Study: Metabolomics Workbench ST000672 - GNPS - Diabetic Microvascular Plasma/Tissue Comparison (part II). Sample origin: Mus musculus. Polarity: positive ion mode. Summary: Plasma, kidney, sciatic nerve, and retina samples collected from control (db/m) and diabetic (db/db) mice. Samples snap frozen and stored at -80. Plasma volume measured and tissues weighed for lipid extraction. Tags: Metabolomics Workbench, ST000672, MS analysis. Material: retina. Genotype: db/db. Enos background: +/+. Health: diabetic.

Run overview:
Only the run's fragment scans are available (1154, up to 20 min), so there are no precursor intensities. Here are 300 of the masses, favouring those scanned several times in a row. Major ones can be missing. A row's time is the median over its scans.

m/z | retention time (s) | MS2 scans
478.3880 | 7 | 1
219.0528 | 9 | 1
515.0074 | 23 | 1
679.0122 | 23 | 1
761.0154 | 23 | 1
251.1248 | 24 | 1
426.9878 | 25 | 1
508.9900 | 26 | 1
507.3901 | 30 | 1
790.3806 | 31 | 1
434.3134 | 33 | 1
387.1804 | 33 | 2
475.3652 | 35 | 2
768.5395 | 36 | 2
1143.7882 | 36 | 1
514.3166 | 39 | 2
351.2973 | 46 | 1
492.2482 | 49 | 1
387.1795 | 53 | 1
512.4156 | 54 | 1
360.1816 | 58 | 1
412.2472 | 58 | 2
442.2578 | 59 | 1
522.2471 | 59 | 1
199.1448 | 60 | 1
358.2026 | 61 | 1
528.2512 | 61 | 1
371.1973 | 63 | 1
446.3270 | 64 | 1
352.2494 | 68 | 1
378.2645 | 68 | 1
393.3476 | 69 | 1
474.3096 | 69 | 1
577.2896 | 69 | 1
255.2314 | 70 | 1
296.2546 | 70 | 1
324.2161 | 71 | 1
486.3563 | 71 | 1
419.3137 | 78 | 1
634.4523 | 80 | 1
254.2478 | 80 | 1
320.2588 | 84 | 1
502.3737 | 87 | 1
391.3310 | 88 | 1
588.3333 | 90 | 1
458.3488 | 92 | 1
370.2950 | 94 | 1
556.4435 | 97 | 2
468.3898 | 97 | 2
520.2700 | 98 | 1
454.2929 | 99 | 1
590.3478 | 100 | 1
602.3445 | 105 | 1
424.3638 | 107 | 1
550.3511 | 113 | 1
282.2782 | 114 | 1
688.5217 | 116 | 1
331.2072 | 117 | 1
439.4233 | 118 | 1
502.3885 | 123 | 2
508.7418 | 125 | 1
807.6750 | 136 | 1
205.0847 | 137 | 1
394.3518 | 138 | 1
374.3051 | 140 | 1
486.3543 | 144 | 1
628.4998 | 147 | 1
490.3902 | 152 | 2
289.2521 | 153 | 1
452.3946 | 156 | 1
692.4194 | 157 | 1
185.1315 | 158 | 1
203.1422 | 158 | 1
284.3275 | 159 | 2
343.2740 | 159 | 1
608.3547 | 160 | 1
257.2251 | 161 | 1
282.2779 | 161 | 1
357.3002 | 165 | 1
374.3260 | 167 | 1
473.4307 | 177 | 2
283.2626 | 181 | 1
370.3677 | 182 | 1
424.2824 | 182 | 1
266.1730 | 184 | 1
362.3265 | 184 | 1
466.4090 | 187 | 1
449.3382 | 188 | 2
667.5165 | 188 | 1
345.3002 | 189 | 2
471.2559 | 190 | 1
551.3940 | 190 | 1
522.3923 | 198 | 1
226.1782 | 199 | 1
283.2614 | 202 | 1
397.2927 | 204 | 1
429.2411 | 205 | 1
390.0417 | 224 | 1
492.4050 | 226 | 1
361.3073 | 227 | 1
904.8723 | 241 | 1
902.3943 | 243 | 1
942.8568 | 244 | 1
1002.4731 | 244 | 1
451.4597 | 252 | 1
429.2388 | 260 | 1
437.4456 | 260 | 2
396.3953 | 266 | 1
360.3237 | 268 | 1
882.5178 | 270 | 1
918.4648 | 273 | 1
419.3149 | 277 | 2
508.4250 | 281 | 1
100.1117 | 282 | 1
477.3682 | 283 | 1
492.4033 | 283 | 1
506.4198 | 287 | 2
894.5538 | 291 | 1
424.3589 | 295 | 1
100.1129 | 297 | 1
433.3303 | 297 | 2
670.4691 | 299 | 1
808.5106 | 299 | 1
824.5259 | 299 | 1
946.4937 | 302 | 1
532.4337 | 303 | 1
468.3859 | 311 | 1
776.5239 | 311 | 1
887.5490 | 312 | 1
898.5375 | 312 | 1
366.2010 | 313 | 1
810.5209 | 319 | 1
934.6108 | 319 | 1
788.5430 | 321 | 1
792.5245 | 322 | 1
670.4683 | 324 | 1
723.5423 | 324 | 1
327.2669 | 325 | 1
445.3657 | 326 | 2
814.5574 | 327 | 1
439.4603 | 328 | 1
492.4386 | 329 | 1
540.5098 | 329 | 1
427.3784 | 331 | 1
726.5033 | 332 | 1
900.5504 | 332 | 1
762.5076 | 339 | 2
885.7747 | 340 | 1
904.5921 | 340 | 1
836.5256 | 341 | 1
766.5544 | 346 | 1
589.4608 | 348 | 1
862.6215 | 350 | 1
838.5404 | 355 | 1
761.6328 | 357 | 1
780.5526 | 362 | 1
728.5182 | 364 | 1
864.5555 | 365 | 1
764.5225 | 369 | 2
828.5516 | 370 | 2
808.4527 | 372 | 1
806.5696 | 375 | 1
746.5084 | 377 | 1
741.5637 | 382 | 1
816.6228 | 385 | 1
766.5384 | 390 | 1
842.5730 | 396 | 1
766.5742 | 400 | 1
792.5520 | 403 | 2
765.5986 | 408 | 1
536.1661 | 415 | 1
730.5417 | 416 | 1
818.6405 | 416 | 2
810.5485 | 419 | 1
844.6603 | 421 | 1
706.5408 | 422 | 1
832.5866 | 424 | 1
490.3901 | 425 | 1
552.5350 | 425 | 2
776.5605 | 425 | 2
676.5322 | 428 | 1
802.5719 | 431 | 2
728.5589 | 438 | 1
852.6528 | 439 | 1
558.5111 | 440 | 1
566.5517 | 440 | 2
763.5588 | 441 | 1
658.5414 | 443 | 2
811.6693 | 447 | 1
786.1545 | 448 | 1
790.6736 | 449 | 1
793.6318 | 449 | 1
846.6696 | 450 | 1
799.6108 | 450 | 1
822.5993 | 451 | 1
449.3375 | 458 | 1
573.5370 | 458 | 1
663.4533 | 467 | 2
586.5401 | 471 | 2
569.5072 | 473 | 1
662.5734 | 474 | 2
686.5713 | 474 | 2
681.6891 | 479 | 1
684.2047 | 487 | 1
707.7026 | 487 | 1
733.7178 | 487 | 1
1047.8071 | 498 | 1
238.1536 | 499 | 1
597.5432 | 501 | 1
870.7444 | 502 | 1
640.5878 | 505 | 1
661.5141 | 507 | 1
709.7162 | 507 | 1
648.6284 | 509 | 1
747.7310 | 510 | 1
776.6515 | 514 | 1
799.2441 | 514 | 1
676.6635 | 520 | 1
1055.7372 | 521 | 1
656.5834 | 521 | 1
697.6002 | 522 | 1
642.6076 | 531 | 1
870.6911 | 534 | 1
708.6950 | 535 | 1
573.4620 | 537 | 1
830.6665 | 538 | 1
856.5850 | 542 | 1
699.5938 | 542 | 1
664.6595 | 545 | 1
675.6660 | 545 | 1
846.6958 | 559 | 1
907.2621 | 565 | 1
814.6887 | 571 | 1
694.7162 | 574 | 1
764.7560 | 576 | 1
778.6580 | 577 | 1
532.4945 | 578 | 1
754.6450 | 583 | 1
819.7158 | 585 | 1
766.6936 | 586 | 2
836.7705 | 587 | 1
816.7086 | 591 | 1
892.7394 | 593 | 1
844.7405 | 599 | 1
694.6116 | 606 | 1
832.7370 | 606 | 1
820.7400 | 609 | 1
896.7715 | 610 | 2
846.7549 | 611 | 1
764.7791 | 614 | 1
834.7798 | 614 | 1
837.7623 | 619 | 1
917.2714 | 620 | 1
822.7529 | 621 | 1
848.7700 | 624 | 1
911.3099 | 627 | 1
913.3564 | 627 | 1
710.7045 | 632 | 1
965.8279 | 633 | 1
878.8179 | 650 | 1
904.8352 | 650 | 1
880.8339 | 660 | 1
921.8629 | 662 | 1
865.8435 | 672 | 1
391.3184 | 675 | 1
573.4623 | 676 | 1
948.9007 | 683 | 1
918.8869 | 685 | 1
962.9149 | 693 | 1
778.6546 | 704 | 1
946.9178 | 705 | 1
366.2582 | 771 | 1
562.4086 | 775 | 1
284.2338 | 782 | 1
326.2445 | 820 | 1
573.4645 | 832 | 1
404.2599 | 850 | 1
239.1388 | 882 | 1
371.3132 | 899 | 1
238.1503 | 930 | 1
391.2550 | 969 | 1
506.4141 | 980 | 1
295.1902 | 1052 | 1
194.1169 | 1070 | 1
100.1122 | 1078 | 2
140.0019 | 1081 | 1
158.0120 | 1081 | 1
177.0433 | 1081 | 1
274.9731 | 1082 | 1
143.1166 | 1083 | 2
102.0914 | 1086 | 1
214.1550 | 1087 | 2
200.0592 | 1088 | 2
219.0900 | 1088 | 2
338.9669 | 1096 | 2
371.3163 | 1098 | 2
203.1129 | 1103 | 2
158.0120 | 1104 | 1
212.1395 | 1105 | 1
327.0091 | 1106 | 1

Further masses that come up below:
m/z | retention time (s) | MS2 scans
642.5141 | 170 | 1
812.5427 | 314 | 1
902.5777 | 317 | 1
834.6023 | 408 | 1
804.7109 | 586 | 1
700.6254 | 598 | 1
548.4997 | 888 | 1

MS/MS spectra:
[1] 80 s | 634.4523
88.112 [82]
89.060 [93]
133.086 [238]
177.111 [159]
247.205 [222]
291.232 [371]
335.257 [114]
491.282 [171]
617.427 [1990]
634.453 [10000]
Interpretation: Tentatively Nonoxynol-9, CCCCCCCCCc1ccc(OCCOCCOCCOCCOCCOCCOCCOCCOCCO)cc1 (C33H60O10, [M+NH4]+).
Peak assignments:
89.060 C4H9O2+
133.086 C6H13O3+
247.205 C17H27O+
291.232 C19H31O2+
335.257 C21H35O3+
617.427 C33H61O10+ (NH3 lost)
634.453 precursor
Ranked candidates for C33H60O10 [M+NH4]+:
Nonoxynol-9, CCCCCCCCCc1ccc(OCCOCCOCCOCCOCCOCCOCCOCCOCCO)cc1, p=0.65
CCC(C)CCC(CC)c1ccc(OCCOCCOCCOCCOCCOCCOCCOCCOCCO)cc1, p=0.07
CCC(C)CC(C)(CC)c1ccc(OCCOCCOCCOCCOCCOCCOCCOCCOCCO)cc1, p=0.06
CCCCCCC(C)(C)c1ccc(OCCOCCOCCOCCOCCOCCOCCOCCOCCO)cc1, p=0.04
other, p=0.18

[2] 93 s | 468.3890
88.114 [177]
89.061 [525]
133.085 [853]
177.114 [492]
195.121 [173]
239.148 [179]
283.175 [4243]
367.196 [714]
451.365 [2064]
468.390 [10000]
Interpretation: Tentatively Hexaethylene glycol monododecyl ether, CCCCCCCCCCCCOCCOCCOCCOCCOCCOCCO or a related isomer (C24H50O7, [M+NH4]+).
Peak assignments:
239.148 C10H23O6+
283.175 C12H27O7+ (C12H27N lost)
451.365 C24H51O7+ (NH3 lost)
468.390 precursor
Ranked candidates for C24H50O7 [M+NH4]+:
Hexaethylene glycol monododecyl ether, CCCCCCCCCCCCOCCOCCOCCOCCOCCOCCO, p=0.27
CCCCCCCCCCC(C)OCCOCCOCCOCCOCCOCCO (in silico), p=0.04
CCCCCCCC(CCCC)OCCOCCOCCOCCOCCOCCO, p=0.03
other, p=0.66

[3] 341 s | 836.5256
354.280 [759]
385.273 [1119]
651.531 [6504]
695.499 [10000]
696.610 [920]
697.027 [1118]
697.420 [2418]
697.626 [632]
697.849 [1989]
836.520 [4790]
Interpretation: [M+H]+ of PE 44:12, C49H74NO8P (rule-based lipid annotation). Only the total of carbons and double bonds is known.
Peak assignments:
697.420 C41H62O7P+ (C8H13NO lost)
836.520 precursor

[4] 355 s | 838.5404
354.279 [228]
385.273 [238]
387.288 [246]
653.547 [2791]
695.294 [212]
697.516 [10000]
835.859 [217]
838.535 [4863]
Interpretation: Fragments are those of a phosphatidylethanolamine. Mass fits PE 44:11, C49H76NO8P, as [M+H]+.

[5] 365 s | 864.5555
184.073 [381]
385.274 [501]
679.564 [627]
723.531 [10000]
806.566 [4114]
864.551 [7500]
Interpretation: Lipid: PE 46:12 (C51H78NO8P, [M+H]+).

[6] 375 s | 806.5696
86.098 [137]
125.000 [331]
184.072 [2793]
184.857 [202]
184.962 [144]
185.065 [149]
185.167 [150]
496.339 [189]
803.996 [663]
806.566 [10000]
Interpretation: [M+H]+ of PC 38:6, C46H80NO8P (rule-based lipid annotation). Sum composition; the individual chains are not resolved.
Peak assignments:
86.098 C5H12N+
125.000 C2H6O4P+
496.339 C24H51NO7P+
806.566 precursor

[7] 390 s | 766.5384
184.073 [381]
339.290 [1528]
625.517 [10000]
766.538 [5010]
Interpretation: PE 38:5, C43H76NO8P, [M+H]+; phosphatidylethanolamine by its class-specific fragments.
Peak assignments:
339.290 C21H39O3+
766.538 precursor

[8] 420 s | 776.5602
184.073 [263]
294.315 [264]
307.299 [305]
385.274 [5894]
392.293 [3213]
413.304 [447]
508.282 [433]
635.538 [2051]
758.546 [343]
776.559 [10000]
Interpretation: Tentatively the lipid PE O-40:7 (C45H78NO7P, [M+H]+).
Peak assignments:
184.073 C5H15NO4P+
294.315 C20H40N+
307.299 C21H39O+
508.282 C27H43NO6P+
758.546 C45H77NO6P+ (H2O lost)
776.559 precursor

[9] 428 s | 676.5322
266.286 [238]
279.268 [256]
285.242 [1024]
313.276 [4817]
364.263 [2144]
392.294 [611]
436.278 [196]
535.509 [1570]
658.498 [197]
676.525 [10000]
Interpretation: C37H74NO7P, [M+H]+: PE O-32:1 or an isomer (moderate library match).
Peak assignments:
266.286 C18H36N+
285.242 C17H33O3+
313.276 C19H37O3+
392.294 C20H43NO4P+
676.525 precursor

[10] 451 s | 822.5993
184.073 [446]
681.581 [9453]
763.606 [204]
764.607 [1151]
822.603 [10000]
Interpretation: [M+H]+ of PE 42:5, C47H84NO8P (rule-based lipid annotation).

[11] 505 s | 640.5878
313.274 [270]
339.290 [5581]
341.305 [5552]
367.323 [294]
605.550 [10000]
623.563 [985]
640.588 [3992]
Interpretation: The fragments point to diacylglycerol: DG 18:0_18:1, C39H74O5, [M+NH4]+. Chain lengths come from the fragments; sn-positions and double-bond positions are open.
Peak assignments:
339.290 C21H39O3+
341.305 C21H41O3+
605.550 C39H73O4+ (H2O + NH3 lost)
623.563 C39H75O5+ (NH3 lost)
640.588 precursor

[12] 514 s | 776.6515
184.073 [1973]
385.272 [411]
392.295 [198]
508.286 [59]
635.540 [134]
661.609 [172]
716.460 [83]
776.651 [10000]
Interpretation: Lipid: PC O-36:0 (C44H90NO7P, [M+H]+).
Peak assignments:
184.073 C5H15NO4P+
385.272 C18H42O6P+
635.540 C36H76O6P+ (C8H15NO lost)
776.651 precursor

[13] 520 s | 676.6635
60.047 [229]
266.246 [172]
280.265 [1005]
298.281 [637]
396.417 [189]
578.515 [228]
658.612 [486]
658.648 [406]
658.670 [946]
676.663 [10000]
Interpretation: Tentatively the lipid Cer 44:2;O2 (C44H85NO3, [M+H]+).

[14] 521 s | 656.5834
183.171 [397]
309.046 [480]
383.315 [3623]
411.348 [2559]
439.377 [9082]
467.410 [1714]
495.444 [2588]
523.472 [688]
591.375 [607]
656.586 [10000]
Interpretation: [M+NH4]+ of TG 36:0, C39H74O6 (rule-based lipid annotation). Only the total of carbons and double bonds is known.
Peak assignments:
383.315 C23H43O4+
411.348 C25H47O4+
439.377 C27H51O4+
467.410 C29H55O4+ (C10H23NO2 lost)
495.444 C31H59O4+ (C8H19NO2 lost)
523.472 C33H63O4+ (C6H15NO2 lost)
656.586 precursor

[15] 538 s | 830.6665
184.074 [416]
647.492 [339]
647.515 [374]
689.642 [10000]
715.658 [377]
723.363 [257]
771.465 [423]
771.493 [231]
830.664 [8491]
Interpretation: phosphatidylethanolamine; PE 42:1; C47H92NO8P; [M+H]+. Only the total of carbons and double bonds is known.
Peak assignments:
689.642 C45H85O4+ (C2H8NO4P lost)
830.664 precursor

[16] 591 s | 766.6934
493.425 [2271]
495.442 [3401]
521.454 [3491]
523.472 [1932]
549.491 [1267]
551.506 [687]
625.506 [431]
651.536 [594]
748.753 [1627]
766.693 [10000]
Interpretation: [M+NH4]+ of TG 44:1, C47H88O6 (rule-based lipid annotation). Only the total of carbons and double bonds is known.
Peak assignments:
493.425 C31H57O4+
495.442 C31H59O4+
521.454 C33H61O4+
523.472 C33H63O4+
549.491 C35H65O4+
551.506 C35H67O4+
766.693 precursor

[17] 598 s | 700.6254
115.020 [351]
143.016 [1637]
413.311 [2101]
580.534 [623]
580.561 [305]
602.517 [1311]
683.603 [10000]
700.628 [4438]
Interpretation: Tentatively octadecyl 3-(3-octadecoxy-3-oxopropyl)sulfanylpropanoate, CCCCCCCCCCCCCCCCCCOC(=O)CCSCCC(=O)OCCCCCCCCCCCCCCCCCC or a related isomer (C42H82O4S, [M+NH4]+).
Peak assignments:
143.016 C6H7O2S+
580.534 C36H70NO4+
602.517 C35H72NO4S+ (C7H14 lost)
683.603 C42H83O4S+ (NH3 lost)
700.628 precursor

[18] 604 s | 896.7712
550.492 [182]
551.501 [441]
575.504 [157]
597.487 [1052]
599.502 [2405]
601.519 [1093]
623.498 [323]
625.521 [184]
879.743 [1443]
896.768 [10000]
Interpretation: Lipid: TG 54:6 (C57H98O6, [M+NH4]+).
Peak assignments:
551.501 C35H67O4+
575.504 C37H67O4+
597.487 C39H65O4+
599.502 C39H67O4+
601.519 C39H69O4+
625.521 C41H69O4+
879.743 C57H99O6+ (NH3 lost)
896.768 precursor

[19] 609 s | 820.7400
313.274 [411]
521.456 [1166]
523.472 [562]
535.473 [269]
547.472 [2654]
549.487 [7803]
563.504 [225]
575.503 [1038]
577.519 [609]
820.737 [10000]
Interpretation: Lipid: TG 48:2 (C51H94O6, [M+NH4]+).
Peak assignments:
313.274 C19H37O3+
521.456 C33H61O4+
523.472 C33H63O4+
547.472 C35H63O4+
549.487 C35H65O4+
575.503 C37H67O4+
577.519 C37H69O4+
820.737 precursor

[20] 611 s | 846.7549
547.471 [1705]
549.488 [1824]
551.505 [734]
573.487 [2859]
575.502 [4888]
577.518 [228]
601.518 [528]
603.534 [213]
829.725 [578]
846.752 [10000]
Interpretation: Level 3: TG 50:3 | C53H96O6 | [M+NH4]+.
Peak assignments:
547.471 C35H63O4+
549.488 C35H65O4+
551.505 C35H67O4+
573.487 C37H65O4+
575.502 C37H67O4+
577.518 C37H69O4+
601.518 C39H69O4+
603.534 C39H71O4+
829.725 C53H97O6+ (NH3 lost)
846.752 precursor

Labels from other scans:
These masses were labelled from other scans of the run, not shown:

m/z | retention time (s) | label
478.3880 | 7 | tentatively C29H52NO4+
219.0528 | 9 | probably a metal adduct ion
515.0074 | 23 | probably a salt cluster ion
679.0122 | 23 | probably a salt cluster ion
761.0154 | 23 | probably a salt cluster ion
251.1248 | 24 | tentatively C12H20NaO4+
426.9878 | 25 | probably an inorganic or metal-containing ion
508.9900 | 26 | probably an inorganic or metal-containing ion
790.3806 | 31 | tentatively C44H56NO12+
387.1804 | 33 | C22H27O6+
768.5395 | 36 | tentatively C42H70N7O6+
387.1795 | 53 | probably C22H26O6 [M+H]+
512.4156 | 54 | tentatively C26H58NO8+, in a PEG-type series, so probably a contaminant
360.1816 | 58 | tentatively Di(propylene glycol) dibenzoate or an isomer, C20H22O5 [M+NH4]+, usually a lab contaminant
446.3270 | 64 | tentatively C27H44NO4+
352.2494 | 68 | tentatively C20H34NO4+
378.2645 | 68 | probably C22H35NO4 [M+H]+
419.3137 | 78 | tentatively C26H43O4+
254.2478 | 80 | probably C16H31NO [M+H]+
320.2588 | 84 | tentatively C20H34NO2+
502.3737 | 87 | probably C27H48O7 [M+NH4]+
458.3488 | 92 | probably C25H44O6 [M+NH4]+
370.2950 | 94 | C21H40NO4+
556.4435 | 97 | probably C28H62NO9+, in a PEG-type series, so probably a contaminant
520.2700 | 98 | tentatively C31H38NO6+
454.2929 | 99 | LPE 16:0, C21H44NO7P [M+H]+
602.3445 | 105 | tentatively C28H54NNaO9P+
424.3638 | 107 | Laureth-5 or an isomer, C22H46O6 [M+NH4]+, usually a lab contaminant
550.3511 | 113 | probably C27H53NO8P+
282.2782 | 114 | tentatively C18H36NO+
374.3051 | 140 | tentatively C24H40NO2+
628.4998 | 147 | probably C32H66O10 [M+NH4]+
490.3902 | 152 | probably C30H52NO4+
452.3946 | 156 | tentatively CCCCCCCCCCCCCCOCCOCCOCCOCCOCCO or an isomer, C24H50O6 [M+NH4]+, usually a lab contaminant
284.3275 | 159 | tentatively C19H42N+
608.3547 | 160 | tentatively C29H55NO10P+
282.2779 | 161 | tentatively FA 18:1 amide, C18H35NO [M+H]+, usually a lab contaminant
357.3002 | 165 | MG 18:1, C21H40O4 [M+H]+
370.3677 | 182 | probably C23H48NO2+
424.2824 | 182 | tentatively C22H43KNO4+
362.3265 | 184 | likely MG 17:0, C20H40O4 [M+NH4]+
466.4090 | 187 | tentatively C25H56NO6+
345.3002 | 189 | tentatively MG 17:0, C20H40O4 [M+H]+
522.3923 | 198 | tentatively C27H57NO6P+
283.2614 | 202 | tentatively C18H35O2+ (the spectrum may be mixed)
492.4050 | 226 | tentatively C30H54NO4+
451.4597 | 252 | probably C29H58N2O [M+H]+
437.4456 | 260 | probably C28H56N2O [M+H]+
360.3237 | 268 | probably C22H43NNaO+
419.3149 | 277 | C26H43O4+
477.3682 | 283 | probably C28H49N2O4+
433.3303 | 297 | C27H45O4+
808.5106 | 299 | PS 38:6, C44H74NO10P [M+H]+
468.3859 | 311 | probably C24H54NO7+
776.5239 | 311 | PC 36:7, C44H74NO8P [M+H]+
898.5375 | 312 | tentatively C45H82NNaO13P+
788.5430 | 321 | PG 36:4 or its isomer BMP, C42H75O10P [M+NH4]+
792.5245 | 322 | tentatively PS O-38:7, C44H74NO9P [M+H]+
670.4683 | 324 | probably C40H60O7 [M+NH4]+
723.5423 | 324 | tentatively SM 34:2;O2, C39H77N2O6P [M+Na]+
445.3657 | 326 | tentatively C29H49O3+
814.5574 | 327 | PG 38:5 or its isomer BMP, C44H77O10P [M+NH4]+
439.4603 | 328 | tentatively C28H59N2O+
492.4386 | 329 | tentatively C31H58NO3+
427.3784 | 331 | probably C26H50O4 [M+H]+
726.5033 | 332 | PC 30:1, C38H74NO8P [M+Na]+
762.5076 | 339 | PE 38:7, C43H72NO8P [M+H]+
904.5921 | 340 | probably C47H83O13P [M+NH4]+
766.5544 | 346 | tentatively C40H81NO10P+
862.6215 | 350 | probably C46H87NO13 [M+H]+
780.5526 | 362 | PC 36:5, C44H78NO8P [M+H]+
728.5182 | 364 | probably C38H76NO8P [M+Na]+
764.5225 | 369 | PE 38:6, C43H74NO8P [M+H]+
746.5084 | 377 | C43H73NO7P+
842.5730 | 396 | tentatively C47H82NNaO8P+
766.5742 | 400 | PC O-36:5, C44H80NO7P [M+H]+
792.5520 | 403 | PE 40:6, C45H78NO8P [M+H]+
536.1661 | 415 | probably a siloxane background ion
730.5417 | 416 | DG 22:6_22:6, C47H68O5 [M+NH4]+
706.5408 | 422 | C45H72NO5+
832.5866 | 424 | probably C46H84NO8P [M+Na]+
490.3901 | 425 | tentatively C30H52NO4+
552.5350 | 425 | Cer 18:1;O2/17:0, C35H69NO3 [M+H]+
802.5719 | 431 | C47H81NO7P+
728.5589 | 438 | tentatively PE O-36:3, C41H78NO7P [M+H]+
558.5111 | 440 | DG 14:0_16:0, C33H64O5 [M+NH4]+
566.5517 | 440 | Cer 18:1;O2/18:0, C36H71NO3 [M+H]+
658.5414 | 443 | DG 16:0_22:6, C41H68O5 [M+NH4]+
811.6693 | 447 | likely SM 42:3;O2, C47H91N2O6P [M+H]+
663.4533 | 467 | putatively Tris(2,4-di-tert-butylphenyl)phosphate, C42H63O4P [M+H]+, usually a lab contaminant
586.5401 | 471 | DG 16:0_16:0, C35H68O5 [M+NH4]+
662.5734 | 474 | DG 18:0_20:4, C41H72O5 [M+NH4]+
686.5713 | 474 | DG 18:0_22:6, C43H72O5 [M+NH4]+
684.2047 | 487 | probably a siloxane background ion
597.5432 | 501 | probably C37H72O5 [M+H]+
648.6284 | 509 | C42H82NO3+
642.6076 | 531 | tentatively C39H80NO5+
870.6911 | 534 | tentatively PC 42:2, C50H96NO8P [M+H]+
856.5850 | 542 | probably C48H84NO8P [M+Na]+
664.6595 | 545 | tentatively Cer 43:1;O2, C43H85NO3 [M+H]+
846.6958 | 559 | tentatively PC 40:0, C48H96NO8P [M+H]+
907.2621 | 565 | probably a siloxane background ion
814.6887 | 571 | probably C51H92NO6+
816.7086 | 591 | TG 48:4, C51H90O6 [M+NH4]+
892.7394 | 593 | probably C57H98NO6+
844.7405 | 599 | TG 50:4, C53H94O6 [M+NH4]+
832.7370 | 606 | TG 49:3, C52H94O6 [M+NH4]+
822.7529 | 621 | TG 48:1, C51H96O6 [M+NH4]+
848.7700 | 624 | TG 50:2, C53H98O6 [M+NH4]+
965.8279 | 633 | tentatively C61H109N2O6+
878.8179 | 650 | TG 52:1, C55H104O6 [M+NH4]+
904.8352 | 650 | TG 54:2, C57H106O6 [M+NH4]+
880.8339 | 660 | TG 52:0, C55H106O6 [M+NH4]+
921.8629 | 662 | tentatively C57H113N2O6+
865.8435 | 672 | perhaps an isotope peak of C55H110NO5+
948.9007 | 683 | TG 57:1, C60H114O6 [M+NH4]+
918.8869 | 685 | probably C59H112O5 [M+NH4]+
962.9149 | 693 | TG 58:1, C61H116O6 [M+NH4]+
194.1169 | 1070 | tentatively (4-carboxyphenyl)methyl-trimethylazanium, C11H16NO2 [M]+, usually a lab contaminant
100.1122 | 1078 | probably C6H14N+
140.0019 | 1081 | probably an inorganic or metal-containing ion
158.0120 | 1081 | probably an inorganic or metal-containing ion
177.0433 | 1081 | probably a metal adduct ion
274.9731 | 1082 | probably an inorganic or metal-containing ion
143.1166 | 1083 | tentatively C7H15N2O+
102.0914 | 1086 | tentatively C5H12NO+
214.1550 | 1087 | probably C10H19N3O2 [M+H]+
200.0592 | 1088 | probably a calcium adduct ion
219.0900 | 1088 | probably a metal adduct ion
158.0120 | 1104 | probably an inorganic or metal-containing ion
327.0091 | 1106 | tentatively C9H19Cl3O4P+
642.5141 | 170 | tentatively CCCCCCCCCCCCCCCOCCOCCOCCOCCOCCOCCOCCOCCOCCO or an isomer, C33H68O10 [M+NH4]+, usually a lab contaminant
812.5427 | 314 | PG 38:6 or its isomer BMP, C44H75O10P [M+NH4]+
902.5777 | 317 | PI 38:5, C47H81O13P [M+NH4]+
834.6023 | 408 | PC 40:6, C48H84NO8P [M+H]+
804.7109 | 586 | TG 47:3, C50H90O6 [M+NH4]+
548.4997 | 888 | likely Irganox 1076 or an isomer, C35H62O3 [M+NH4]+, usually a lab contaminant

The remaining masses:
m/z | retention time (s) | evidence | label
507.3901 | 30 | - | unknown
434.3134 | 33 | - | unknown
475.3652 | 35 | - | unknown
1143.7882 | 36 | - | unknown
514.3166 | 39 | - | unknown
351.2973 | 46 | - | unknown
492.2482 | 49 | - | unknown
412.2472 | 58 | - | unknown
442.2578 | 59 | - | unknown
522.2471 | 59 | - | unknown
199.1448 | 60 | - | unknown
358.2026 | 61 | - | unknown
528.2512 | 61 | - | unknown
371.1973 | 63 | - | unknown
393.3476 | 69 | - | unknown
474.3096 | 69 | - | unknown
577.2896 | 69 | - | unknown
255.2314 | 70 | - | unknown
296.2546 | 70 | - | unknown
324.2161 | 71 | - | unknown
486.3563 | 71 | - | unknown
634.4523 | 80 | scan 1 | tentatively Nonoxynol-9, C33H60O10 [M+NH4]+, usually a lab contaminant
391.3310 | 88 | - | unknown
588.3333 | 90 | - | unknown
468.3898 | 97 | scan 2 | tentatively Hexaethylene glycol monododecyl ether or an isomer, C24H50O7 [M+NH4]+, usually a lab contaminant
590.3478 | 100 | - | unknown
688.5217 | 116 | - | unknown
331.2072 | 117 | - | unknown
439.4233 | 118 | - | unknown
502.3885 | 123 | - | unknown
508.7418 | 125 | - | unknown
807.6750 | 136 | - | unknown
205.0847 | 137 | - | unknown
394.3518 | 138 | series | likely a PEG-type polymer or detergent, in a series with steps of C2H4O
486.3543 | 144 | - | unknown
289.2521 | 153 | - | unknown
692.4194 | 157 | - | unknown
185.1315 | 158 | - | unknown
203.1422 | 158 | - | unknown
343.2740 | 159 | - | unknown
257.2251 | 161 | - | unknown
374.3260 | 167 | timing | probably [M+NH4]+ of the molecule that gives 357.3002 (MG 18:1)
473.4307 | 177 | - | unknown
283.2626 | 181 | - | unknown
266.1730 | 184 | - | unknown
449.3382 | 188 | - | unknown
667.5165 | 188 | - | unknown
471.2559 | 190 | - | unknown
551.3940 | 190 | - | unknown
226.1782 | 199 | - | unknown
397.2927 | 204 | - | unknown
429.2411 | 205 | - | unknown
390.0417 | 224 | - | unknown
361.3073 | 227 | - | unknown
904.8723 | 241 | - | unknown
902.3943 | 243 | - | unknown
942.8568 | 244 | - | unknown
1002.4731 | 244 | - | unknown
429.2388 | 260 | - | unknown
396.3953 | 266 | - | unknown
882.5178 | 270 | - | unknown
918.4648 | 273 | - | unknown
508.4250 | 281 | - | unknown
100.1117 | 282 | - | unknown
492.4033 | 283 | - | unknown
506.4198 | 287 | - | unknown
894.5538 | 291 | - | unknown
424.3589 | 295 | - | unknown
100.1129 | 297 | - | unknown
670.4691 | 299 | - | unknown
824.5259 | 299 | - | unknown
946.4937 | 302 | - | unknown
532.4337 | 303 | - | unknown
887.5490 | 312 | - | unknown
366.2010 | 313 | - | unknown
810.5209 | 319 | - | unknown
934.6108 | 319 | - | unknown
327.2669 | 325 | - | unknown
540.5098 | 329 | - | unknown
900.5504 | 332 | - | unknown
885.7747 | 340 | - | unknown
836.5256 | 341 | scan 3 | PE 44:12, C49H74NO8P [M+H]+
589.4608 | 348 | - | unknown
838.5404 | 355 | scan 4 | PE 44:11, C49H76NO8P [M+H]+
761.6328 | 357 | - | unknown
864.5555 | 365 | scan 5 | PE 46:12, C51H78NO8P [M+H]+
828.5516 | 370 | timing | probably [M+Na]+ of the molecule that gives 806.5696 (PC 38:6)
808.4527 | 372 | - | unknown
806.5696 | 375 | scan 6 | PC 38:6, C46H80NO8P [M+H]+
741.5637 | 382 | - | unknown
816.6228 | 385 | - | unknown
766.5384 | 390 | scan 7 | PE 38:5, C43H76NO8P [M+H]+
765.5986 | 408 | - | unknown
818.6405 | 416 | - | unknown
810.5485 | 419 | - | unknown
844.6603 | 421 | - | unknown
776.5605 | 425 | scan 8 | tentatively PE O-40:7, C45H78NO7P [M+H]+
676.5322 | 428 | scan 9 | tentatively PE O-32:1 or an isomer, C37H74NO7P [M+H]+
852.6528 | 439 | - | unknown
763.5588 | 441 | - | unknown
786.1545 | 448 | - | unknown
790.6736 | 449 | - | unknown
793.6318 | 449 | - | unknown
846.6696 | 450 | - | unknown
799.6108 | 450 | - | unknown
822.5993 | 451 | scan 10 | PE 42:5, C47H84NO8P [M+H]+
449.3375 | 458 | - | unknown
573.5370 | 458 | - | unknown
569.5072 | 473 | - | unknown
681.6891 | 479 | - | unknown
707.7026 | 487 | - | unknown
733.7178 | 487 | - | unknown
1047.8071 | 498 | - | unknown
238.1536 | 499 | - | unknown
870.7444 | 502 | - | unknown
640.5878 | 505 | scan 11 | DG 18:0_18:1, C39H74O5 [M+NH4]+
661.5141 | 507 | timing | probably [M+K]+ of the molecule that gives 640.5878 (DG 18:0_18:1)
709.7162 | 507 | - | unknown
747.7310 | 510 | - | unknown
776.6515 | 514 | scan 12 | PC O-36:0, C44H90NO7P [M+H]+
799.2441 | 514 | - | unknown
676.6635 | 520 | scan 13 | tentatively Cer 44:2;O2, C44H85NO3 [M+H]+
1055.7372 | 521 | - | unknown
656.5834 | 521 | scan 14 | TG 36:0, C39H74O6 [M+NH4]+
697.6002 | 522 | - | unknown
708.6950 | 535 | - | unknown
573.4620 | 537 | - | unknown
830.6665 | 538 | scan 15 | PE 42:1, C47H92NO8P [M+H]+
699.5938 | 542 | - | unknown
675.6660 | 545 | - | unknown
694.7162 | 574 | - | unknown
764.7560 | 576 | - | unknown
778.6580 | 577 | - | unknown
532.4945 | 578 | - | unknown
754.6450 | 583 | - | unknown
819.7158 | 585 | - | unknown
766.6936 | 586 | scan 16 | TG 44:1, C47H88O6 [M+NH4]+
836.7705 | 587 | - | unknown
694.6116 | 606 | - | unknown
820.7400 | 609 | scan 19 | TG 48:2, C51H94O6 [M+NH4]+
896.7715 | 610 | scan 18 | TG 54:6, C57H98O6 [M+NH4]+
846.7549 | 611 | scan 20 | TG 50:3, C53H96O6 [M+NH4]+
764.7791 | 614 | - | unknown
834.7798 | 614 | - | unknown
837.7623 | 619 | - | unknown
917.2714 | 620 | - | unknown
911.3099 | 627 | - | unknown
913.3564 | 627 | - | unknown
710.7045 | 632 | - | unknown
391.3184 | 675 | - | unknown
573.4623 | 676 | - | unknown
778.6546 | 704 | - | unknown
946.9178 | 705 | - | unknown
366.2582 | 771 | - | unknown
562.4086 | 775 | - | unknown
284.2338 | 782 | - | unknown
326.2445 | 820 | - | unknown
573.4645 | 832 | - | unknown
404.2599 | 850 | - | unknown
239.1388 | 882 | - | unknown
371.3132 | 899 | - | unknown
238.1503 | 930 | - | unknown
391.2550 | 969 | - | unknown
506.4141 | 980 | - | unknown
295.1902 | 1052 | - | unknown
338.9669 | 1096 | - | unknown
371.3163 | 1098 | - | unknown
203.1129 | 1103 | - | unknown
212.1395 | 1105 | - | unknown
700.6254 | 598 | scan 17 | tentatively octadecyl 3-(3-octadecoxy-3-oxopropyl)sulfanylpropanoate or an isomer, C42H82O4S [M+NH4]+, usually a lab contaminant

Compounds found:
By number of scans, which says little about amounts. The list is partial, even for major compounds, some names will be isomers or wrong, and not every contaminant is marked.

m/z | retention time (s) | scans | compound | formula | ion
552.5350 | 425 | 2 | Cer 18:1;O2/17:0 | C35H69NO3 | [M+H]+
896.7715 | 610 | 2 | TG 54:6 | C57H98O6 | [M+NH4]+
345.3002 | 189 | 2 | tentatively MG 17:0 | C20H40O4 | [M+H]+
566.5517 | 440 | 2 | Cer 18:1;O2/18:0 | C36H71NO3 | [M+H]+
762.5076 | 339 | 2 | PE 38:7 | C43H72NO8P | [M+H]+
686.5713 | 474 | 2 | DG 18:0_22:6 | C43H72O5 | [M+NH4]+
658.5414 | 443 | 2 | DG 16:0_22:6 | C41H68O5 | [M+NH4]+
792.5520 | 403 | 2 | PE 40:6 | C45H78NO8P | [M+H]+
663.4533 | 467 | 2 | putatively Tris(2,4-di-tert-butylphenyl)phosphate, usually a lab contaminant | C42H63O4P | [M+H]+
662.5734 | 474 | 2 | DG 18:0_20:4 | C41H72O5 | [M+NH4]+
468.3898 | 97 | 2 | tentatively Hexaethylene glycol monododecyl ether or an isomer, usually a lab contaminant | C24H50O7 | [M+NH4]+
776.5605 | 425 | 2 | tentatively PE O-40:7 | C45H78NO7P | [M+H]+
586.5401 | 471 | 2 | DG 16:0_16:0 | C35H68O5 | [M+NH4]+
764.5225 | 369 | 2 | PE 38:6 | C43H74NO8P | [M+H]+
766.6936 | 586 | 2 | TG 44:1 | C47H88O6 | [M+NH4]+
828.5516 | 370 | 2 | PC 38:6 | C46H80NO8P | probably [M+Na]+
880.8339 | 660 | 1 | TG 52:0 | C55H106O6 | [M+NH4]+
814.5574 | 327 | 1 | PG 38:5 or its isomer BMP | C44H77O10P | [M+NH4]+
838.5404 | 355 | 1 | PE 44:11 | C49H76NO8P | [M+H]+
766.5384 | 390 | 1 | PE 38:5 | C43H76NO8P | [M+H]+
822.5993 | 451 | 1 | PE 42:5 | C47H84NO8P | [M+H]+
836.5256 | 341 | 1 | PE 44:12 | C49H74NO8P | [M+H]+
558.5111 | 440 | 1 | DG 14:0_16:0 | C33H64O5 | [M+NH4]+
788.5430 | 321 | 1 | PG 36:4 or its isomer BMP | C42H75O10P | [M+NH4]+
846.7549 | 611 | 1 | TG 50:3 | C53H96O6 | [M+NH4]+
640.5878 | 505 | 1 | DG 18:0_18:1 | C39H74O5 | [M+NH4]+
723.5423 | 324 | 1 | tentatively SM 34:2;O2 | C39H77N2O6P | [M+Na]+
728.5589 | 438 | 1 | tentatively PE O-36:3 | C41H78NO7P | [M+H]+
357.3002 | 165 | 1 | MG 18:1 | C21H40O4 | [M+H]+
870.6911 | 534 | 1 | tentatively PC 42:2 | C50H96NO8P | [M+H]+
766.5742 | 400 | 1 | PC O-36:5 | C44H80NO7P | [M+H]+
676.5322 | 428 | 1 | tentatively PE O-32:1 or an isomer | C37H74NO7P | [M+H]+
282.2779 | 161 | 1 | tentatively FA 18:1 amide, usually a lab contaminant | C18H35NO | [M+H]+
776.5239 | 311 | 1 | PC 36:7 | C44H74NO8P | [M+H]+
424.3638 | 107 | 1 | Laureth-5 or an isomer, usually a lab contaminant | C22H46O6 | [M+NH4]+
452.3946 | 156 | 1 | tentatively CCCCCCCCCCCCCCOCCOCCOCCOCCOCCO or an isomer, usually a lab contaminant | C24H50O6 | [M+NH4]+
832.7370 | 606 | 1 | TG 49:3 | C52H94O6 | [M+NH4]+
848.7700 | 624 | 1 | TG 50:2 | C53H98O6 | [M+NH4]+
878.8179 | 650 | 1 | TG 52:1 | C55H104O6 | [M+NH4]+
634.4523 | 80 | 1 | tentatively Nonoxynol-9, usually a lab contaminant | C33H60O10 | [M+NH4]+
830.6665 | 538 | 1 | PE 42:1 | C47H92NO8P | [M+H]+
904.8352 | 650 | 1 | TG 54:2 | C57H106O6 | [M+NH4]+
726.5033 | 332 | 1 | PC 30:1 | C38H74NO8P | [M+Na]+
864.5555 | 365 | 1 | PE 46:12 | C51H78NO8P | [M+H]+
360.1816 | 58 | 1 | tentatively Di(propylene glycol) dibenzoate or an isomer, usually a lab contaminant | C20H22O5 | [M+NH4]+
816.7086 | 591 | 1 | TG 48:4 | C51H90O6 | [M+NH4]+
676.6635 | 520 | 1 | tentatively Cer 44:2;O2 | C44H85NO3 | [M+H]+
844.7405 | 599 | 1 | TG 50:4 | C53H94O6 | [M+NH4]+
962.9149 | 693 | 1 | TG 58:1 | C61H116O6 | [M+NH4]+
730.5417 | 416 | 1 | DG 22:6_22:6 | C47H68O5 | [M+NH4]+
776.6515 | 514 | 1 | PC O-36:0 | C44H90NO7P | [M+H]+
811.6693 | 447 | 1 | likely SM 42:3;O2 | C47H91N2O6P | [M+H]+
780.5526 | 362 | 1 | PC 36:5 | C44H78NO8P | [M+H]+
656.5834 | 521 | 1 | TG 36:0 | C39H74O6 | [M+NH4]+
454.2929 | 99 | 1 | LPE 16:0 | C21H44NO7P | [M+H]+
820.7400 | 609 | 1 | TG 48:2 | C51H94O6 | [M+NH4]+
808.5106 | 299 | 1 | PS 38:6 | C44H74NO10P | [M+H]+
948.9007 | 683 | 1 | TG 57:1 | C60H114O6 | [M+NH4]+
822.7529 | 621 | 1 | TG 48:1 | C51H96O6 | [M+NH4]+
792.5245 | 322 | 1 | tentatively PS O-38:7 | C44H74NO9P | [M+H]+
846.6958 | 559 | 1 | tentatively PC 40:0 | C48H96NO8P | [M+H]+
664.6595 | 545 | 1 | tentatively Cer 43:1;O2 | C43H85NO3 | [M+H]+
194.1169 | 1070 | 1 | tentatively (4-carboxyphenyl)methyl-trimethylazanium, usually a lab contaminant | C11H16NO2 | [M]+
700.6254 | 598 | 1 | tentatively octadecyl 3-(3-octadecoxy-3-oxopropyl)sulfanylpropanoate or an isomer, usually a lab contaminant | C42H82O4S | [M+NH4]+
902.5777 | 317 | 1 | PI 38:5 | C47H81O13P | [M+NH4]+
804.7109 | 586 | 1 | TG 47:3 | C50H90O6 | [M+NH4]+
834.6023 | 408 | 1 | PC 40:6 | C48H84NO8P | [M+H]+
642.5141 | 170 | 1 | tentatively CCCCCCCCCCCCCCCOCCOCCOCCOCCOCCOCCOCCOCCOCCO or an isomer, usually a lab contaminant | C33H68O10 | [M+NH4]+
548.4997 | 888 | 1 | likely Irganox 1076 or an isomer, usually a lab contaminant | C35H62O3 | [M+NH4]+
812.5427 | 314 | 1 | PG 38:6 or its isomer BMP | C44H75O10P | [M+NH4]+